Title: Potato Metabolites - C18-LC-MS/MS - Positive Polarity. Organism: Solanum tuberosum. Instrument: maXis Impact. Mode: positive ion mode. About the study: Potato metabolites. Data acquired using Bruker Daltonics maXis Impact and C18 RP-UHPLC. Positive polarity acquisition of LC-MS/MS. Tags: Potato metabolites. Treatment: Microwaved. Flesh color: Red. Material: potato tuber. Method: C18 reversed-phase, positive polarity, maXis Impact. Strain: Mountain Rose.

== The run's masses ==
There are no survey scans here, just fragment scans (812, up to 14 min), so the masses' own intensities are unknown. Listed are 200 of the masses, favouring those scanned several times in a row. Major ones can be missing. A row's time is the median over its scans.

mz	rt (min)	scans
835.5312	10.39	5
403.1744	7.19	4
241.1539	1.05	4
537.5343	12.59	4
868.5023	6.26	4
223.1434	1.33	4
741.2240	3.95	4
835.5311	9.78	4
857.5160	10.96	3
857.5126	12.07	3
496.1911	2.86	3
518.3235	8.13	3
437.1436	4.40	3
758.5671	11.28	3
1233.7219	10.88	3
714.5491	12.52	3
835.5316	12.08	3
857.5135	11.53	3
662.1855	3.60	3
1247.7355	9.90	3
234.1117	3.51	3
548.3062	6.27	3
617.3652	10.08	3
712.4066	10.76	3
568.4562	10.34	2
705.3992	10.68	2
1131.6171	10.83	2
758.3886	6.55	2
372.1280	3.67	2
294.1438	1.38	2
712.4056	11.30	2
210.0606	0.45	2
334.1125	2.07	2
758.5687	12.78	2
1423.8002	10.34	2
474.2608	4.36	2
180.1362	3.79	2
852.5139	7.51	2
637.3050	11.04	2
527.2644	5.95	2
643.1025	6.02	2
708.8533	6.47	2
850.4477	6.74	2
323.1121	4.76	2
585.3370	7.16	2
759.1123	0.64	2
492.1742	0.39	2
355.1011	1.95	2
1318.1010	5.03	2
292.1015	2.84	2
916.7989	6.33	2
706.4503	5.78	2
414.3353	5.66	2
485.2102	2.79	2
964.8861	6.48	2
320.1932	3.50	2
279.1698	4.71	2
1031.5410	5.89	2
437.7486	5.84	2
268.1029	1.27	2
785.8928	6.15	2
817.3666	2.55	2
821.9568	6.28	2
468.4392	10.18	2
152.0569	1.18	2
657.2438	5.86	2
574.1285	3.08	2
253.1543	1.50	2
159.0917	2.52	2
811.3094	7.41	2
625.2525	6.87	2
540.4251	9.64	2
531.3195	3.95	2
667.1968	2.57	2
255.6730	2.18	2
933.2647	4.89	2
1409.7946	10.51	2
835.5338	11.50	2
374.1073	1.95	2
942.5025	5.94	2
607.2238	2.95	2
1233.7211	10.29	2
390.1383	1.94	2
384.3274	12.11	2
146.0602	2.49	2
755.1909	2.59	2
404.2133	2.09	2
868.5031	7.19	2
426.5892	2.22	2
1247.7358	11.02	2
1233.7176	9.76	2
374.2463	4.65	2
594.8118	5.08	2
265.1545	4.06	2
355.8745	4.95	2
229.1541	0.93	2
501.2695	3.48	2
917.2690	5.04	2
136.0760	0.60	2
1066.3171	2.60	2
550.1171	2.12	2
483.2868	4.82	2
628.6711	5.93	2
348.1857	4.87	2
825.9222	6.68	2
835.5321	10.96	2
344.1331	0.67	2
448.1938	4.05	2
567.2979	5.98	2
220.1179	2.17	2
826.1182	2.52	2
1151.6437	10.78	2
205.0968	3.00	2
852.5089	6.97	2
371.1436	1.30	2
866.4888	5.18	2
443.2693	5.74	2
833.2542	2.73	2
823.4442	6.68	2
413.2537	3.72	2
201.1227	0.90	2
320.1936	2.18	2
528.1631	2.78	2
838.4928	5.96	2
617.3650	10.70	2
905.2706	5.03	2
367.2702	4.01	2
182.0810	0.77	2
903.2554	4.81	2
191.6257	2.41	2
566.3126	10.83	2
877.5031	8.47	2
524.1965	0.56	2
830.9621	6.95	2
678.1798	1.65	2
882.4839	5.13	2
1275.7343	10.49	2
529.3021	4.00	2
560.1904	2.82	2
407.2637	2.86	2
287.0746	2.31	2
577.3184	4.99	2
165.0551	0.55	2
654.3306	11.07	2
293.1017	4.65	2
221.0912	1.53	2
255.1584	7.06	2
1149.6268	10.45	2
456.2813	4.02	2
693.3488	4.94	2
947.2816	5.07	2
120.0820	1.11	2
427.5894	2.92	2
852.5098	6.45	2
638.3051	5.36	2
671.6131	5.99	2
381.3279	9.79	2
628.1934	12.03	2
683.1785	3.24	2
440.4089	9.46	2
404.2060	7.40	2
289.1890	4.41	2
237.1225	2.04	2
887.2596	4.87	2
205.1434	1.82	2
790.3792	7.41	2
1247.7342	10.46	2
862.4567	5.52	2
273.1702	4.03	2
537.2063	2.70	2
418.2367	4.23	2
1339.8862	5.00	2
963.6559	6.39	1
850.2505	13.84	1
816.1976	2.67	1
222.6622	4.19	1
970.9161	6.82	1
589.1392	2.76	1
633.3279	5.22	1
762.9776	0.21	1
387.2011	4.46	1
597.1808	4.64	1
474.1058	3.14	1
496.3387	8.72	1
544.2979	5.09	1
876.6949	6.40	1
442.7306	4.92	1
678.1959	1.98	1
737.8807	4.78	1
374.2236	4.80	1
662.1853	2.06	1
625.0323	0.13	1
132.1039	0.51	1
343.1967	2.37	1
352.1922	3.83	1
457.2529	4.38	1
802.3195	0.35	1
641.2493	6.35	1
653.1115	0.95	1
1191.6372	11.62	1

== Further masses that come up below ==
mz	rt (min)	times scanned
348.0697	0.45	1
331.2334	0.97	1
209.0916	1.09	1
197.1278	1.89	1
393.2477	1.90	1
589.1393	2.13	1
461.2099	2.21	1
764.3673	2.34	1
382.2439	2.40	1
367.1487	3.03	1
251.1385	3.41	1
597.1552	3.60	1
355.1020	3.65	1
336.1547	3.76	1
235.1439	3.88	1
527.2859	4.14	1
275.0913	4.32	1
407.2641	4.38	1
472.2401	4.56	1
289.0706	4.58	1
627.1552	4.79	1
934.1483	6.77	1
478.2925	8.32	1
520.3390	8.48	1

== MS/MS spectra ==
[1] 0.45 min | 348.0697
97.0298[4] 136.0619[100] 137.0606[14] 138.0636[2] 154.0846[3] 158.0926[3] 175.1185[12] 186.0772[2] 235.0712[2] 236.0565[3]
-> [M+H]+ of C10H14N5O7P, probably adenosine 5'-monophosphate, Nc1ncnc2c1ncn2C1OC(COP(=O)(O)O)C(O)C1O. Likely class: Purine nucleotides.
Peaks: 136.0619 = C5H6N5+ protonated adenine
Ranked candidates for C10H14N5O7P [M+H]+: adenosine 5'-monophosphate, Nc1ncnc2c1ncn2C1OC(COP(=O)(O)O)C(O)C1O, p=76%; 2'-Adenylic acid, Nc1ncnc2c1ncn2C1OC(CO)C(O)C1OP(=O)(O)O, p=5%; 3'-AMP, Nc1ncnc2c1ncn2C1OC(CO)C(OP(=O)(O)O)C1O, p=4%; 7-(5-O-phosphono-ribofuranosyl)-7H-purin-2-amine, N=c1nc2ncn(C3OC(COP(=O)(O)O)C(O)C3O)c2c[nH]1, p=3%; none of these, p=12%

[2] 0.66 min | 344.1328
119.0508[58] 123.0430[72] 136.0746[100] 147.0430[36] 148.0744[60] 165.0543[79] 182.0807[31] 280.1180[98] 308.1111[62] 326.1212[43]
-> Likely N-Fructosyl tyrosine, O=C(O)C(Cc1ccc(O)cc1)NCC1(O)OC(CO)C(O)C1O or a close isomer (C15H21NO8, [M+H]+). Likely class: Carboxylic acids and derivatives.
Peaks: 326.1212 = C15H20NO7+; 308.1111 = C15H18NO6+; 280.1180 = C14H18NO5+; 182.0807 = C9H12NO3+; 165.0543 = C9H9O3+; 147.0430 = C9H7O2+; 136.0746 = C8H10NO+; 123.0430 = C7H7O2+
Ranked candidates for C15H21NO8 [M+H]+: N-(1-deoxy-fructopyranos-1-yl)-tyrosine betaine, O=C(O)C(Cc1ccc(O)cc1)NCC1(O)OCC(O)C(O)C1O, p=16%; N-Fructosyl tyrosine, O=C(O)C(Cc1ccc(O)cc1)NCC1(O)OC(CO)C(O)C1O, p=16%; O=C(O)C(Cc1ccc(O)cc1)NCC(=O)C(O)C(O)C(O)CO, p=4%; none of these, p=64%

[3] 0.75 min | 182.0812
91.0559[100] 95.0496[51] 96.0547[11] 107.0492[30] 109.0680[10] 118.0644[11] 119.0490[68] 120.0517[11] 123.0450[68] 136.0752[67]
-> [M+H]+ of C9H11NO3, probably Tyrosine, NC(Cc1ccc(O)cc1)C(=O)O. Likely class: Carboxylic acids and derivatives.
Peaks: 136.0752 = C8H10NO+ tyrosine immonium; 123.0450 = C7H7O2+; 119.0490 = C8H7O+; 118.0644 = C8H8N+; 107.0492 = C7H7O+ hydroxybenzyl; 95.0496 = C6H7O+ (*c1ccc(O)cc1)
Ranked candidates for C9H11NO3 [M+H]+: Tyrosine, NC(Cc1ccc(O)cc1)C(=O)O, p=85%; none of these, p=15%

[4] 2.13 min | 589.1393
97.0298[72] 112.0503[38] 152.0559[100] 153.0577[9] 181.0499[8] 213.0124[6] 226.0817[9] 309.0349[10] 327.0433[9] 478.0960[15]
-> Tentatively Nc1ccn(C2OC(COP(=O)(O)OC3C(CO)OC(n4cnc5c(=O)[nH]c(N)nc54)C3O)C(O)C2O)c(=O)n1 or a related isomer (C19H25N8O12P, [M+H]+).
Peaks: 112.0503 = C4H6N3O+
Ranked candidates for C19H25N8O12P [M+H]+: Nc1ccn(C2OC(COP(=O)(O)OC3C(CO)OC(n4cnc5c(=O)[nH]c(N)nc54)C3O)C(O)C2O)c(=O)n1, p=14%; N=c1ccn(C2OC(CO)C(O)C2OP(=O)(O)OCC2OC(n3cnc4c(O)nc(=N)[nH]c43)C(O)C2O)c(O)n1, p=12%; Nc1ccn(C2OC(CO)C(OP(=O)(O)OCC3OC(n4cnc5c(=O)[nH]c(N)nc54)C(O)C3O)C2O)c(=O)n1, p=6%; none of these, p=68%

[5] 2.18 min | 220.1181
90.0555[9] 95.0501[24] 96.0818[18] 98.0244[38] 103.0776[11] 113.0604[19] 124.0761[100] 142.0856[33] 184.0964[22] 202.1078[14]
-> [M+H]+ of C9H17NO5, probably pantothenic acid, CC(C)(CO)C(O)C(=O)NCCC(=O)O. Likely class: Organooxygen compounds.
Peaks: 202.1078 = C9H16NO4+; 184.0964 = C9H14NO3+; 142.0856 = C7H12NO2+; 124.0761 = C7H10NO+; 113.0604 = C6H9O2+; 98.0244 = C4H4NO2+; 96.0818 = C6H10N+; 95.0501 = C6H7O+; 90.0555 = C3H8NO2+
Ranked candidates for C9H17NO5 [M+H]+: pantothenic acid, CC(C)(CO)C(O)C(=O)NCCC(=O)O, p=74%; none of these, p=26%

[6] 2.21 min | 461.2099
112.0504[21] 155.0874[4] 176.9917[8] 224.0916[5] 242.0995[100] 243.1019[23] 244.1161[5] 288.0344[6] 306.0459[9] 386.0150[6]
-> Appears at about the same time as scan 5, and together they fit one molecule, C9H17NO5, as [M+H]+ there and [2M+Na]+ here. [2M+Na]+ of C9H17NO5, probably pantothenic acid, CC(C)(CO)C(O)C(=O)NCCC(=O)O. Likely class: Organooxygen compounds. This ion alone may not settle the call.
Peaks: 288.0344 = C8H11NNaO9+; 244.1161 = C9H19NNaO5+; 242.0995 = C9H17NNaO5+; 224.0916 = C11H14NO4+

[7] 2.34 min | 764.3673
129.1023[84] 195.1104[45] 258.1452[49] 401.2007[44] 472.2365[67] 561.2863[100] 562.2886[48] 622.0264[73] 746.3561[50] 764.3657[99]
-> Tentatively CC(=O)NC1C(O)OC(CO)C(O)C1OC(C)C(=O)NC(C)C(=O)NC(CCC(=O)NC(CCCCN)C(=O)NC(C)C(=O)NC(C)C(=O)O)C(=O)O or a related isomer (C31H53N7O15, [M+H]+). Likely class: Polypeptides.
Peaks: 764.3657 = C31H54N7O15+ precursor; 746.3561 = C31H52N7O14+; 129.1023 = C6H13N2O+
Ranked candidates for C31H53N7O15 [M+H]+: CC(=O)NC1C(O)OC(CO)C(O)C1OC(C)C(=O)NC(C)C(=O)NC(CCC(=O)NC(CCCCN)C(=O)NC(C)C(=O)NC(C)C(=O)O)C(=O)O, p=41%; none of these, p=59%

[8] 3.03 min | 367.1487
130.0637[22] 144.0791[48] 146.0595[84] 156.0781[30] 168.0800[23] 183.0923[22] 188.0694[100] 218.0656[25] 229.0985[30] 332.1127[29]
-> Tentatively 1-beta-D-Glucopyranosyl-L-tryptophan, NC(Cc1cn(C2OC(CO)C(O)C(O)C2O)c2ccccc12)C(=O)O or a related isomer (C17H22N2O7, [M+H]+).
Peaks: 332.1127 = C17H18NO6+; 229.0985 = C13H13N2O2+; 218.0656 = C8H12NO6+; 188.0694 = C11H10NO2+; 183.0923 = C12H11N2+; 168.0800 = C12H10N+; 146.0595 = C9H8NO+
Ranked candidates for C17H22N2O7 [M+H]+: 1-beta-D-Glucopyranosyl-L-tryptophan, NC(Cc1cn(C2OC(CO)C(O)C(O)C2O)c2ccccc12)C(=O)O, p=45%; none of these, p=55%

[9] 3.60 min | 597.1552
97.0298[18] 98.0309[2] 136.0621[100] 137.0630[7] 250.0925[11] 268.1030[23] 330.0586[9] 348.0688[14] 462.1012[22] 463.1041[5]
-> Tentatively Nc1ncnc2c1ncn2C1OC(COP(=O)(O)OC2C(CO)OC(n3cnc4c(N)ncnc43)C2O)C(O)C1O or a related isomer (C20H25N10O10P, [M+H]+). Likely class: Purine nucleotides.
Peaks: 136.0621 = C5H6N5+
Ranked candidates for C20H25N10O10P [M+H]+: Nc1ncnc2c1ncn2C1OC(COP(=O)(O)OC2C(CO)OC(n3cnc4c(N)ncnc43)C2O)C(O)C1O, p=28%; Nc1ncnc2c1ncn2C1OC(COP(=O)(O)OC2C(O)C(CO)OC2n2cnc3c(N)ncnc32)C(O)C1O, p=18%; Nc1ncnc2c1ncn2C1OC(COP(=O)(O)OCC2OC(n3cnc4c(N)ncnc43)C(O)C2O)C(O)C1O, p=3%; Nc1ncnc2c1ncn2C1OC(CO)C(OP(=O)(O)OC2C(CO)OC(n3cnc4c(N)ncnc43)C2O)C1O, p=3%; none of these, p=48%

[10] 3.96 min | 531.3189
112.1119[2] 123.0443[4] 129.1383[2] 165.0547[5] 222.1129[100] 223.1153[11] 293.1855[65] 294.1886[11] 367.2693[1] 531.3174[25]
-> [M+H]+ of C28H42N4O6, probably Kukoamine A, O=C(CCc1ccc(O)c(O)c1)NCCCNCCCCNCCCNC(=O)CCc1ccc(O)c(O)c1. Likely class: Phenols.
Peaks: 531.3174 = C28H43N4O6+ precursor; 293.1855 = C16H25N2O3+ (*CCCCNCCCNC(=O)CCc1ccc(O)c(O)c1); 222.1129 = C12H16NO3+ (*CCCNC(=O)CCc1ccc(O)c(O)c1); 165.0547 = C9H9O3+ (*C(=O)CCc1ccc(O)c(O)c1)
Ranked candidates for C28H42N4O6 [M+H]+: Kukoamine A, O=C(CCc1ccc(O)c(O)c1)NCCCNCCCCNCCCNC(=O)CCc1ccc(O)c(O)c1, p=80%; Kukoamine B, NCCCN(CCCCNCCCNC(=O)CCc1ccc(O)c(O)c1)C(=O)CCc1ccc(O)c(O)c1, p=14%; none of these, p=6%

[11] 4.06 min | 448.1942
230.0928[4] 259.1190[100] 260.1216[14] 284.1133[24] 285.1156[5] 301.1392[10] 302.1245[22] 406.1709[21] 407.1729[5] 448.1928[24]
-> [M+H]+ of C19H25N7O6; best candidate, uncertain: NC1=NC2NCC(CNc3ccc(C(=O)NC(CCC(=O)O)C(=O)O)cc3)NC2C(=O)N1. Likely class: Carboxylic acids and derivatives.
Peaks: 448.1928 = C19H26N7O6+ precursor; 406.1709 = C18H24N5O6+; 302.1245 = C14H16N5O3+; 230.0928 = C12H12N3O2+
Ranked candidates for C19H25N7O6 [M+H]+: NC1=NC2NCC(CNc3ccc(C(=O)NC(CCC(=O)O)C(=O)O)cc3)NC2C(=O)N1, p=59%; none of these, p=41%

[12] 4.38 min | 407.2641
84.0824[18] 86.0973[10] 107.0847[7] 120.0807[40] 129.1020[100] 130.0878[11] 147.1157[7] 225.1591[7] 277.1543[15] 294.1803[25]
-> Tentatively isoleucylphenylalanyllysine, CCC(C)C(N)C(=O)NC(Cc1ccccc1)C(=O)NC(CCCCN)C(=O)O or a related isomer (C21H34N4O4, [M+H]+). Likely class: Polypeptides.
Peaks: 294.1803 = C15H24N3O3+; 277.1543 = C15H21N2O3+; 225.1591 = C12H21N2O2+; 129.1020 = C6H13N2O+; 120.0807 = C8H10N+; 107.0847 = C8H11+; 86.0973 = C5H12N+

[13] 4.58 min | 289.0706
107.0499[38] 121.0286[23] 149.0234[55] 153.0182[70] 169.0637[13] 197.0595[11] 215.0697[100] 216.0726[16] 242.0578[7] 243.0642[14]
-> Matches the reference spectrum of Dihydrokaempferol. Formula C15H12O6, ion [M+H]+, structure O=C1c2c(O)cc(O)cc2OC(c2ccc(O)cc2)C1O. Ambiguous: O=C1C(O)c2c(O)cc(O)cc2OC1c1ccc(O)cc1 fits too. (Flavonoids).
Peaks: 243.0642 = C14H11O4+; 215.0697 = C13H11O3+; 197.0595 = C13H9O2+; 169.0637 = C12H9O+; 153.0182 = C7H5O4+; 149.0234 = C8H5O3+; 121.0286 = C7H5O2+; 107.0499 = C7H7O+

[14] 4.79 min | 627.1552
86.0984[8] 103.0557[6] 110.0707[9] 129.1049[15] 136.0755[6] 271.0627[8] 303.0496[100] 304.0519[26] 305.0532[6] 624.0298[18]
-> Likely Quercetin-3,4'-O-di-beta-glucoside, O=c1c(OC2OC(CO)C(O)C(O)C2O)c(-c2ccc(OC3OC(CO)C(O)C(O)C3O)c(O)c2)oc2cc(O)cc(O)c12 or a close isomer (C27H30O17, [M+H]+). Likely class: Flavonoids.
Peaks: 303.0496 = C15H11O7+

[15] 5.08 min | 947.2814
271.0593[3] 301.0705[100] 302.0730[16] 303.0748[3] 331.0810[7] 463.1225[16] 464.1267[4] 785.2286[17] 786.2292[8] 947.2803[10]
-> Tentatively COc1cc(C=CC(=O)OC2C(C)OC(OCC3OC(Oc4cc5c(OC6OC(CO)C(O)C(O)C6O)cc(O)cc5[o+]c4-c4ccc(O)c(OC)c4)C(O)C(O)C3O)C(O)C2O)ccc1O or a related isomer (C44H51O23, [M]+). Likely class: Flavonoids.
Peaks: 947.2803 = C44H51O23+ precursor; 785.2286 = C38H41O18+; 463.1225 = C22H23O11+; 331.0810 = C17H15O7+; 301.0705 = C16H13O6+
Ranked candidates for C44H51O23 [M]+: COc1cc(C=CC(=O)OC2C(C)OC(OCC3OC(Oc4cc5c(OC6OC(CO)C(O)C(O)C6O)cc(O)cc5[o+]c4-c4ccc(O)c(OC)c4)C(O)C(O)C3O)C(O)C2O)ccc1O, p=16%; none of these, p=84%

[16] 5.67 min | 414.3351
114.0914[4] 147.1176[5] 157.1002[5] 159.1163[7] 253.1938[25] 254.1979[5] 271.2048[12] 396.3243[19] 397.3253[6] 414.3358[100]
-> Level 3: C27H43NO2 | [M+H]+ | Solasodine or isomer | CC1CCC2(NC1)OC1CC3C4CC=C5CC(O)CCC5(C)C4CCC3(C)C1C2C. Compound class: Lipids and lipid-like molecules > Steroids and steroid derivatives.
Peaks: 414.3358 = C27H44NO2+ precursor; 396.3243 = C27H42NO+; 271.2048 = C19H27O+; 253.1938 = C19H25+; 159.1163 = C12H15+; 157.1002 = C12H13+; 147.1176 = C11H15+; 114.0914 = C6H12NO+

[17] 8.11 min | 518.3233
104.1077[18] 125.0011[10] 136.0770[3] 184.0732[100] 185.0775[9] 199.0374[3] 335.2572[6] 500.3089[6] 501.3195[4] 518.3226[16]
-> lysophosphatidylcholine; LPC 18:3; C26H48NO7P; [M+H]+.
Peaks: 518.3226 = C26H49NO7P+ precursor; 335.2572 = C21H35O3+; 184.0732 = C5H15NO4P+; 104.1077 = C5H14NO+

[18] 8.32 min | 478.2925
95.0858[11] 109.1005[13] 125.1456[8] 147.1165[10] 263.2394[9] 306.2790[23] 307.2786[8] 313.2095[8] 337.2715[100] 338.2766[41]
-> Lipid: LPE 18:2 (C23H44NO7P, [M+H]+).
Peaks: 337.2715 = C21H37O3+; 306.2790 = C20H36NO+; 147.1165 = C11H15+; 109.1005 = C8H13+; 95.0858 = C7H11+

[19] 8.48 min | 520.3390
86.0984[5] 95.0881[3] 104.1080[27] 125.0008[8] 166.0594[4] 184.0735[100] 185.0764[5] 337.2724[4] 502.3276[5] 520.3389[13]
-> Fragments are those of a lysophosphatidylcholine. Mass fits LPC 18:2, C26H50NO7P, as [M+H]+. The chain is known only by its carbons and double bonds.
Peaks: 520.3389 = C26H51NO7P+ precursor; 502.3276 = C26H49NO6P+; 184.0735 = C5H15NO4P+; 125.0008 = C2H6O4P+; 104.1080 = C5H14NO+

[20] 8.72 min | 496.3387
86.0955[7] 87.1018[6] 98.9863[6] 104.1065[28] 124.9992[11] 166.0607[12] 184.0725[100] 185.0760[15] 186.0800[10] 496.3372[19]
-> lysophosphatidylcholine; LPC 16:0; C24H50NO7P; [M+H]+. Branching and the place of the chain on the backbone are not determined.
Peaks: 496.3372 = C24H51NO7P+ precursor; 184.0725 = C5H15NO4P+; 124.9992 = C2H6O4P+; 104.1065 = C5H14NO+; 86.0955 = C5H12N+

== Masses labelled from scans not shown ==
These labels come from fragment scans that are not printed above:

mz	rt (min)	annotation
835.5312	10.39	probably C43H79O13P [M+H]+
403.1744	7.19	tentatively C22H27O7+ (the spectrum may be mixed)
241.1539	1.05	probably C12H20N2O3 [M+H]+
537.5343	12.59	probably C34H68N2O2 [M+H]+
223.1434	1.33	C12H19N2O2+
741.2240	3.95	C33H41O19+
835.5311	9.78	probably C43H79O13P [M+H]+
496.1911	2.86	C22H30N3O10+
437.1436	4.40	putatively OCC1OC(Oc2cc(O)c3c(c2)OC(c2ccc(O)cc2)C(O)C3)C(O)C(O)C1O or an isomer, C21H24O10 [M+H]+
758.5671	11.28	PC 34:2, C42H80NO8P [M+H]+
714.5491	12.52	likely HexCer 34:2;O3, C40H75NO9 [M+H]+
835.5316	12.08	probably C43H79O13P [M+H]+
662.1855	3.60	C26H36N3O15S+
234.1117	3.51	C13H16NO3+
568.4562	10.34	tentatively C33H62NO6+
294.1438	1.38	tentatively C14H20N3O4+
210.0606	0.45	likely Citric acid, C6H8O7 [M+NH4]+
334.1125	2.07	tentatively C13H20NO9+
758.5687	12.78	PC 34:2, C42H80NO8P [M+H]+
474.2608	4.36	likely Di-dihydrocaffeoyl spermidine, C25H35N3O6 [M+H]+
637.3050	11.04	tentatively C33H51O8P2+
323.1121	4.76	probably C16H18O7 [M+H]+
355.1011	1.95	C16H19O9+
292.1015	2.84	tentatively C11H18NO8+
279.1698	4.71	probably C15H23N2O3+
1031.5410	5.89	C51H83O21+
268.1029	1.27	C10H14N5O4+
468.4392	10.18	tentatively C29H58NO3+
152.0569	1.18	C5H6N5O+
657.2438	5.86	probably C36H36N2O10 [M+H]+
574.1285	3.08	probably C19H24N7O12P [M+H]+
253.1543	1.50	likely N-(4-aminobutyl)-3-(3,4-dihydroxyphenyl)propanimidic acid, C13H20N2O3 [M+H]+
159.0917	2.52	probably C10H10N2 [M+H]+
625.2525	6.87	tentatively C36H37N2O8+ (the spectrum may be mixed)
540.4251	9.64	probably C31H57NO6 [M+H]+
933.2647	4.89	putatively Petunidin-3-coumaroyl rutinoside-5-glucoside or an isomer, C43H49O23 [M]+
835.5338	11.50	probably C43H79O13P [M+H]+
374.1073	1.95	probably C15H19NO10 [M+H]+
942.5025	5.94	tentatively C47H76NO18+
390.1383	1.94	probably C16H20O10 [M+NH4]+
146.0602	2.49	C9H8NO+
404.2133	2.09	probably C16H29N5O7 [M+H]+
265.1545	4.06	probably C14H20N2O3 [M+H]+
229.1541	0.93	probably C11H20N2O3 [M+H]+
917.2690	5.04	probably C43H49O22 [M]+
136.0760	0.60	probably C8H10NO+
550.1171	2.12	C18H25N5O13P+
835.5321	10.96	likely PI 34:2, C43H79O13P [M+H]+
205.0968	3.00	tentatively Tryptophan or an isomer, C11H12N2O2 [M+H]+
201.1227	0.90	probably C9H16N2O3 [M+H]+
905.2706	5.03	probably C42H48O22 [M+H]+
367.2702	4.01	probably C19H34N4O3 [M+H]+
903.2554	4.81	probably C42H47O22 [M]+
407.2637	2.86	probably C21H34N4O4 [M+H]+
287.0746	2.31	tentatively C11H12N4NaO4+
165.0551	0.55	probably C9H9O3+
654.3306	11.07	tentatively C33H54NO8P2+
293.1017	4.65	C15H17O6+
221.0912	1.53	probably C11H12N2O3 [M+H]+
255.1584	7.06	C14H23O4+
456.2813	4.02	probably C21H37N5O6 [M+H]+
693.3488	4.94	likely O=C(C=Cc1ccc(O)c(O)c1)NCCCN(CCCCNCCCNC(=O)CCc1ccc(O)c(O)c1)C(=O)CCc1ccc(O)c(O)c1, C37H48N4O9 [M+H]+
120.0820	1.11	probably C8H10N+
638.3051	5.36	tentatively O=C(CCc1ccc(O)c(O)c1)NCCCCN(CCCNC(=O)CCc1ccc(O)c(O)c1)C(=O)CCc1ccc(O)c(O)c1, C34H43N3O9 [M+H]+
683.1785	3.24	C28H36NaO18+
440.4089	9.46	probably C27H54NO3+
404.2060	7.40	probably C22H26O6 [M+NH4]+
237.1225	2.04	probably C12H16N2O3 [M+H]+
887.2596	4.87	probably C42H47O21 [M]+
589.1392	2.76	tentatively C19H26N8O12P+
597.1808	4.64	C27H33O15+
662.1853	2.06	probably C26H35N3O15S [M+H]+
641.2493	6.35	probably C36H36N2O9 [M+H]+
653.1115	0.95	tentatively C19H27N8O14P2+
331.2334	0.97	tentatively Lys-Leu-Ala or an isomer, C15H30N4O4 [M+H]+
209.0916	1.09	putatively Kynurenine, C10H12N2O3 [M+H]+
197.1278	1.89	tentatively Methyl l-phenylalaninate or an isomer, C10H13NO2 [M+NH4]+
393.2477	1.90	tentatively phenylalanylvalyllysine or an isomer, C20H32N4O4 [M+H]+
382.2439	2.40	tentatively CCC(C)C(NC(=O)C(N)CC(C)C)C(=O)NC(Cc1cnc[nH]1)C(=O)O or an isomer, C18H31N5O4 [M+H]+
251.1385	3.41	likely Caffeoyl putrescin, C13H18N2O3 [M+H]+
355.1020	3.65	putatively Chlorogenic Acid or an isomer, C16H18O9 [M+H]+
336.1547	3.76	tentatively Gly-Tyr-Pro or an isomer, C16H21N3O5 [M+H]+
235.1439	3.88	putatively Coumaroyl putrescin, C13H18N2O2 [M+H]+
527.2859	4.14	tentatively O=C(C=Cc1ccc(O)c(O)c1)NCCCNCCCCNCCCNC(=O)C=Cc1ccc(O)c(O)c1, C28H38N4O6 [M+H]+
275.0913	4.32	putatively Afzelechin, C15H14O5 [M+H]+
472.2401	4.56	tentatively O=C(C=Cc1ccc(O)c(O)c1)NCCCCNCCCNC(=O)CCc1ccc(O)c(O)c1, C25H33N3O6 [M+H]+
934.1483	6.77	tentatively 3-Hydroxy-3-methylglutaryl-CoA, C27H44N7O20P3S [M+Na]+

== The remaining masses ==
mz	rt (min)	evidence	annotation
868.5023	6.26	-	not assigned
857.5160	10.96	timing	probably [M+Na]+ of the molecule that gives 835.5321 (likely PI 34:2)
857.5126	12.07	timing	probably [M+Na]+ of the molecule that gives 835.5316 (C43H79O13P)
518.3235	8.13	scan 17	LPC 18:3, C26H48NO7P [M+H]+
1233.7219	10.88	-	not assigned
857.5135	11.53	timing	probably [M+Na]+ of the molecule that gives 835.5338 (C43H79O13P)
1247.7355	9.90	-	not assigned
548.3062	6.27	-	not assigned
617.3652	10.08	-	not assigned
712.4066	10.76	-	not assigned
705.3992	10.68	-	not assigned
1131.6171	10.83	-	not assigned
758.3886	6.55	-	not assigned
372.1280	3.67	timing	probably [M+NH4]+ of the molecule that gives 355.1020 (putatively Chlorogenic Acid or an isomer)
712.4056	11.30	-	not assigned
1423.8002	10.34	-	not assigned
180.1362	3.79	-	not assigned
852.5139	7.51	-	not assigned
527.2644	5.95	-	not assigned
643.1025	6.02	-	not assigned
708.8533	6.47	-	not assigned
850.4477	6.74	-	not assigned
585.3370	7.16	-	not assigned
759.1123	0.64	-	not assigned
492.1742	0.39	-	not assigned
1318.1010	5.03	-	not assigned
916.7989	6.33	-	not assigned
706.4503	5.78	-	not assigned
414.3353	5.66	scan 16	tentatively Solasodine or an isomer, C27H43NO2 [M+H]+
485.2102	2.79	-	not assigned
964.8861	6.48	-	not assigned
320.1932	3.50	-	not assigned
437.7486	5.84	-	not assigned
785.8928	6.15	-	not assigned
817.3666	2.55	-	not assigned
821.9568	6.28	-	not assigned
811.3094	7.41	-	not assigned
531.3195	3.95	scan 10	likely Kukoamine A, C28H42N4O6 [M+H]+
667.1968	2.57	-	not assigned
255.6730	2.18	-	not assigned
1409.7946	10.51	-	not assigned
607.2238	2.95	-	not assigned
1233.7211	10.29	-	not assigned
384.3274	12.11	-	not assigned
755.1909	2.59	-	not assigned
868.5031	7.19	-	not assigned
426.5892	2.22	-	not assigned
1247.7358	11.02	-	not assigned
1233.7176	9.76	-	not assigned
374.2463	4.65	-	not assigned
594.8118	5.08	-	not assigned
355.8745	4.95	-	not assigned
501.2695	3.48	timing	probably [2M+H]+ of the molecule that gives 251.1385 (likely Caffeoyl putrescin)
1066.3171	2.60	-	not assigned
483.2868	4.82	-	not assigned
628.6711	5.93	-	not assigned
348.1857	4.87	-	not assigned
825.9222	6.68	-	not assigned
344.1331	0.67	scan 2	likely N-Fructosyl tyrosine or an isomer, C15H21NO8 [M+H]+
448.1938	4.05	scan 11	tentatively NC1=NC2NCC(CNc3ccc(C(=O)NC(CCC(=O)O)C(=O)O)cc3)NC2C(=O)N1, C19H25N7O6 [M+H]+
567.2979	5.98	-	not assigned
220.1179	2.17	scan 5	likely pantothenic acid, C9H17NO5 [M+H]+
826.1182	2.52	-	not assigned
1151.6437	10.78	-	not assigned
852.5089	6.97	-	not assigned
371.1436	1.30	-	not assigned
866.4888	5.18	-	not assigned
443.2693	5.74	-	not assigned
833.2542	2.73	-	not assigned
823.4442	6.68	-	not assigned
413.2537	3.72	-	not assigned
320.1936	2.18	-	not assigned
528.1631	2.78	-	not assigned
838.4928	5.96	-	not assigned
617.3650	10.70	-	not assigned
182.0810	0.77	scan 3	likely Tyrosine, C9H11NO3 [M+H]+
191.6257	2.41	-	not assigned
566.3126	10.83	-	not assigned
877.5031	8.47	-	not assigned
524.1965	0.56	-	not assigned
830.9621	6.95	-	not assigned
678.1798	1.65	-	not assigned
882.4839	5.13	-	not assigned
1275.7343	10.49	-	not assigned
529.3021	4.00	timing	probably [2M+H]+ of the molecule that gives 265.1545 (C14H20N2O3)
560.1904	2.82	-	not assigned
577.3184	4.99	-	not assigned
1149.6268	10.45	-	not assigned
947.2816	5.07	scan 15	tentatively COc1cc(C=CC(=O)OC2C(C)OC(OCC3OC(Oc4cc5c(OC6OC(CO)C(O)C(O)C6O)cc(O)cc5[o+]c4-c4ccc(O)c(OC)c4)C(O)C(O)C3O)C(O)C2O)ccc1O or an isomer, C44H51O23 [M]+
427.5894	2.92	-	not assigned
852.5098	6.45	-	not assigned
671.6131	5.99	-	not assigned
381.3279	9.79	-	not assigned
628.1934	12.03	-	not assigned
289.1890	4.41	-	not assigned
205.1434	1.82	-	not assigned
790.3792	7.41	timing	probably [2M+NH4]+ of the molecule that gives 404.2060 (C22H26O6)
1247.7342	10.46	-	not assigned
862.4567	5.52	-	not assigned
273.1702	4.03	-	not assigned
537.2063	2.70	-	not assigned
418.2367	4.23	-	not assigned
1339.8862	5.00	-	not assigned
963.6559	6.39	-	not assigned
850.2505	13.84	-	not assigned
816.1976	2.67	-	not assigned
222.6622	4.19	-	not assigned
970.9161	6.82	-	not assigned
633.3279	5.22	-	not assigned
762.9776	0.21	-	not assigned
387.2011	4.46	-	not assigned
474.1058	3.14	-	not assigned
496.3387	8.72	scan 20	LPC 16:0, C24H50NO7P [M+H]+
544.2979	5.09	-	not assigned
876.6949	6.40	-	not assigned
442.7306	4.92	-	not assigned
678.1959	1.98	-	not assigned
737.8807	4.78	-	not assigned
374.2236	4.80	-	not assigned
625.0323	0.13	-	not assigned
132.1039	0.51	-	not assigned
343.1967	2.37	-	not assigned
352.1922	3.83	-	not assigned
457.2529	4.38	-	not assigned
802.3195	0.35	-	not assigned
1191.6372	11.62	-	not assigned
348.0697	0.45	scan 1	likely adenosine 5'-monophosphate, C10H14N5O7P [M+H]+
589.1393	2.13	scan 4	tentatively Nc1ccn(C2OC(COP(=O)(O)OC3C(CO)OC(n4cnc5c(=O)[nH]c(N)nc54)C3O)C(O)C2O)c(=O)n1 or an isomer, C19H25N8O12P [M+H]+
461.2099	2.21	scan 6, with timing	probably [2M+Na]+ of the molecule that gives 220.1179 (likely pantothenic acid)
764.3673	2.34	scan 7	tentatively CC(=O)NC1C(O)OC(CO)C(O)C1OC(C)C(=O)NC(C)C(=O)NC(CCC(=O)NC(CCCCN)C(=O)NC(C)C(=O)NC(C)C(=O)O)C(=O)O or an isomer, C31H53N7O15 [M+H]+
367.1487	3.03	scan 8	tentatively 1-beta-D-Glucopyranosyl-L-tryptophan or an isomer, C17H22N2O7 [M+H]+
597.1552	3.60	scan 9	tentatively Nc1ncnc2c1ncn2C1OC(COP(=O)(O)OC2C(CO)OC(n3cnc4c(N)ncnc43)C2O)C(O)C1O or an isomer, C20H25N10O10P [M+H]+
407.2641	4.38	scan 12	tentatively isoleucylphenylalanyllysine or an isomer, C21H34N4O4 [M+H]+
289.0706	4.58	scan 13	putatively Dihydrokaempferol or an isomer, C15H12O6 [M+H]+
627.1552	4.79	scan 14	likely Quercetin-3,4'-O-di-beta-glucoside or an isomer, C27H30O17 [M+H]+
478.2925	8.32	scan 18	LPE 18:2, C23H44NO7P [M+H]+
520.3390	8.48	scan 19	LPC 18:2, C26H50NO7P [M+H]+

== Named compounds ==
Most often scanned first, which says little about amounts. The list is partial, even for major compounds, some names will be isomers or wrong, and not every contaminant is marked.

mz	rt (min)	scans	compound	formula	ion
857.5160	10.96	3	likely PI 34:2	C43H79O13P	probably [M+Na]+
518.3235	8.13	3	LPC 18:3	C26H48NO7P	[M+H]+
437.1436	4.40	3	putatively OCC1OC(Oc2cc(O)c3c(c2)OC(c2ccc(O)cc2)C(O)C3)C(O)C(O)C1O or an isomer	C21H24O10	[M+H]+
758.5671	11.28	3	PC 34:2	C42H80NO8P	[M+H]+
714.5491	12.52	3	likely HexCer 34:2;O3	C40H75NO9	[M+H]+
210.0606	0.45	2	likely Citric acid	C6H8O7	[M+NH4]+
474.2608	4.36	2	likely Di-dihydrocaffeoyl spermidine	C25H35N3O6	[M+H]+
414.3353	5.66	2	tentatively Solasodine or an isomer	C27H43NO2	[M+H]+
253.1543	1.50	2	likely N-(4-aminobutyl)-3-(3,4-dihydroxyphenyl)propanimidic acid	C13H20N2O3	[M+H]+
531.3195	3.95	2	likely Kukoamine A	C28H42N4O6	[M+H]+
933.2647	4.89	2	putatively Petunidin-3-coumaroyl rutinoside-5-glucoside or an isomer	C43H49O23	[M]+
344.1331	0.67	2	likely N-Fructosyl tyrosine or an isomer	C15H21NO8	[M+H]+
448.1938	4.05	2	tentatively NC1=NC2NCC(CNc3ccc(C(=O)NC(CCC(=O)O)C(=O)O)cc3)NC2C(=O)N1	C19H25N7O6	[M+H]+
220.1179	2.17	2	likely pantothenic acid	C9H17NO5	[M+H]+
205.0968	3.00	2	tentatively Tryptophan or an isomer	C11H12N2O2	[M+H]+
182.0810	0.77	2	likely Tyrosine	C9H11NO3	[M+H]+
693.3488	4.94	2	likely O=C(C=Cc1ccc(O)c(O)c1)NCCCN(CCCCNCCCNC(=O)CCc1ccc(O)c(O)c1)C(=O)CCc1ccc(O)c(O)c1	C37H48N4O9	[M+H]+
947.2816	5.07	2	tentatively COc1cc(C=CC(=O)OC2C(C)OC(OCC3OC(Oc4cc5c(OC6OC(CO)C(O)C(O)C6O)cc(O)cc5[o+]c4-c4ccc(O)c(OC)c4)C(O)C(O)C3O)C(O)C2O)ccc1O or an isomer	C44H51O23	[M]+
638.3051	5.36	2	tentatively O=C(CCc1ccc(O)c(O)c1)NCCCCN(CCCNC(=O)CCc1ccc(O)c(O)c1)C(=O)CCc1ccc(O)c(O)c1	C34H43N3O9	[M+H]+
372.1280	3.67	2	putatively Chlorogenic Acid or an isomer	C16H18O9	probably [M+NH4]+
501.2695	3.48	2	likely Caffeoyl putrescin	C13H18N2O3	probably [2M+H]+
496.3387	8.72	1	LPC 16:0	C24H50NO7P	[M+H]+
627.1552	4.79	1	likely Quercetin-3,4'-O-di-beta-glucoside or an isomer	C27H30O17	[M+H]+
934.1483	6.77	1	tentatively 3-Hydroxy-3-methylglutaryl-CoA	C27H44N7O20P3S	[M+Na]+
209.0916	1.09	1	putatively Kynurenine	C10H12N2O3	[M+H]+
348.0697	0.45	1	likely adenosine 5'-monophosphate	C10H14N5O7P	[M+H]+
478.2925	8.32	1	LPE 18:2	C23H44NO7P	[M+H]+
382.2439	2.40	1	tentatively CCC(C)C(NC(=O)C(N)CC(C)C)C(=O)NC(Cc1cnc[nH]1)C(=O)O or an isomer	C18H31N5O4	[M+H]+
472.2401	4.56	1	tentatively O=C(C=Cc1ccc(O)c(O)c1)NCCCCNCCCNC(=O)CCc1ccc(O)c(O)c1	C25H33N3O6	[M+H]+
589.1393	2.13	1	tentatively Nc1ccn(C2OC(COP(=O)(O)OC3C(CO)OC(n4cnc5c(=O)[nH]c(N)nc54)C3O)C(O)C2O)c(=O)n1 or an isomer	C19H25N8O12P	[M+H]+
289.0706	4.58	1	putatively Dihydrokaempferol or an isomer	C15H12O6	[M+H]+
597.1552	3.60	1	tentatively Nc1ncnc2c1ncn2C1OC(COP(=O)(O)OC2C(CO)OC(n3cnc4c(N)ncnc43)C2O)C(O)C1O or an isomer	C20H25N10O10P	[M+H]+
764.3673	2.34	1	tentatively CC(=O)NC1C(O)OC(CO)C(O)C1OC(C)C(=O)NC(C)C(=O)NC(CCC(=O)NC(CCCCN)C(=O)NC(C)C(=O)NC(C)C(=O)O)C(=O)O or an isomer	C31H53N7O15	[M+H]+
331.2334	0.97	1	tentatively Lys-Leu-Ala or an isomer	C15H30N4O4	[M+H]+
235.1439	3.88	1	putatively Coumaroyl putrescin	C13H18N2O2	[M+H]+
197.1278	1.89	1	tentatively Methyl l-phenylalaninate or an isomer	C10H13NO2	[M+NH4]+
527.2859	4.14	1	tentatively O=C(C=Cc1ccc(O)c(O)c1)NCCCNCCCCNCCCNC(=O)C=Cc1ccc(O)c(O)c1	C28H38N4O6	[M+H]+
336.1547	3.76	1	tentatively Gly-Tyr-Pro or an isomer	C16H21N3O5	[M+H]+
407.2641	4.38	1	tentatively isoleucylphenylalanyllysine or an isomer	C21H34N4O4	[M+H]+
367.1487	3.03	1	tentatively 1-beta-D-Glucopyranosyl-L-tryptophan or an isomer	C17H22N2O7	[M+H]+
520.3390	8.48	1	LPC 18:2	C26H50NO7P	[M+H]+
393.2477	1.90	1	tentatively phenylalanylvalyllysine or an isomer	C20H32N4O4	[M+H]+
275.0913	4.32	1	putatively Afzelechin	C15H14O5	[M+H]+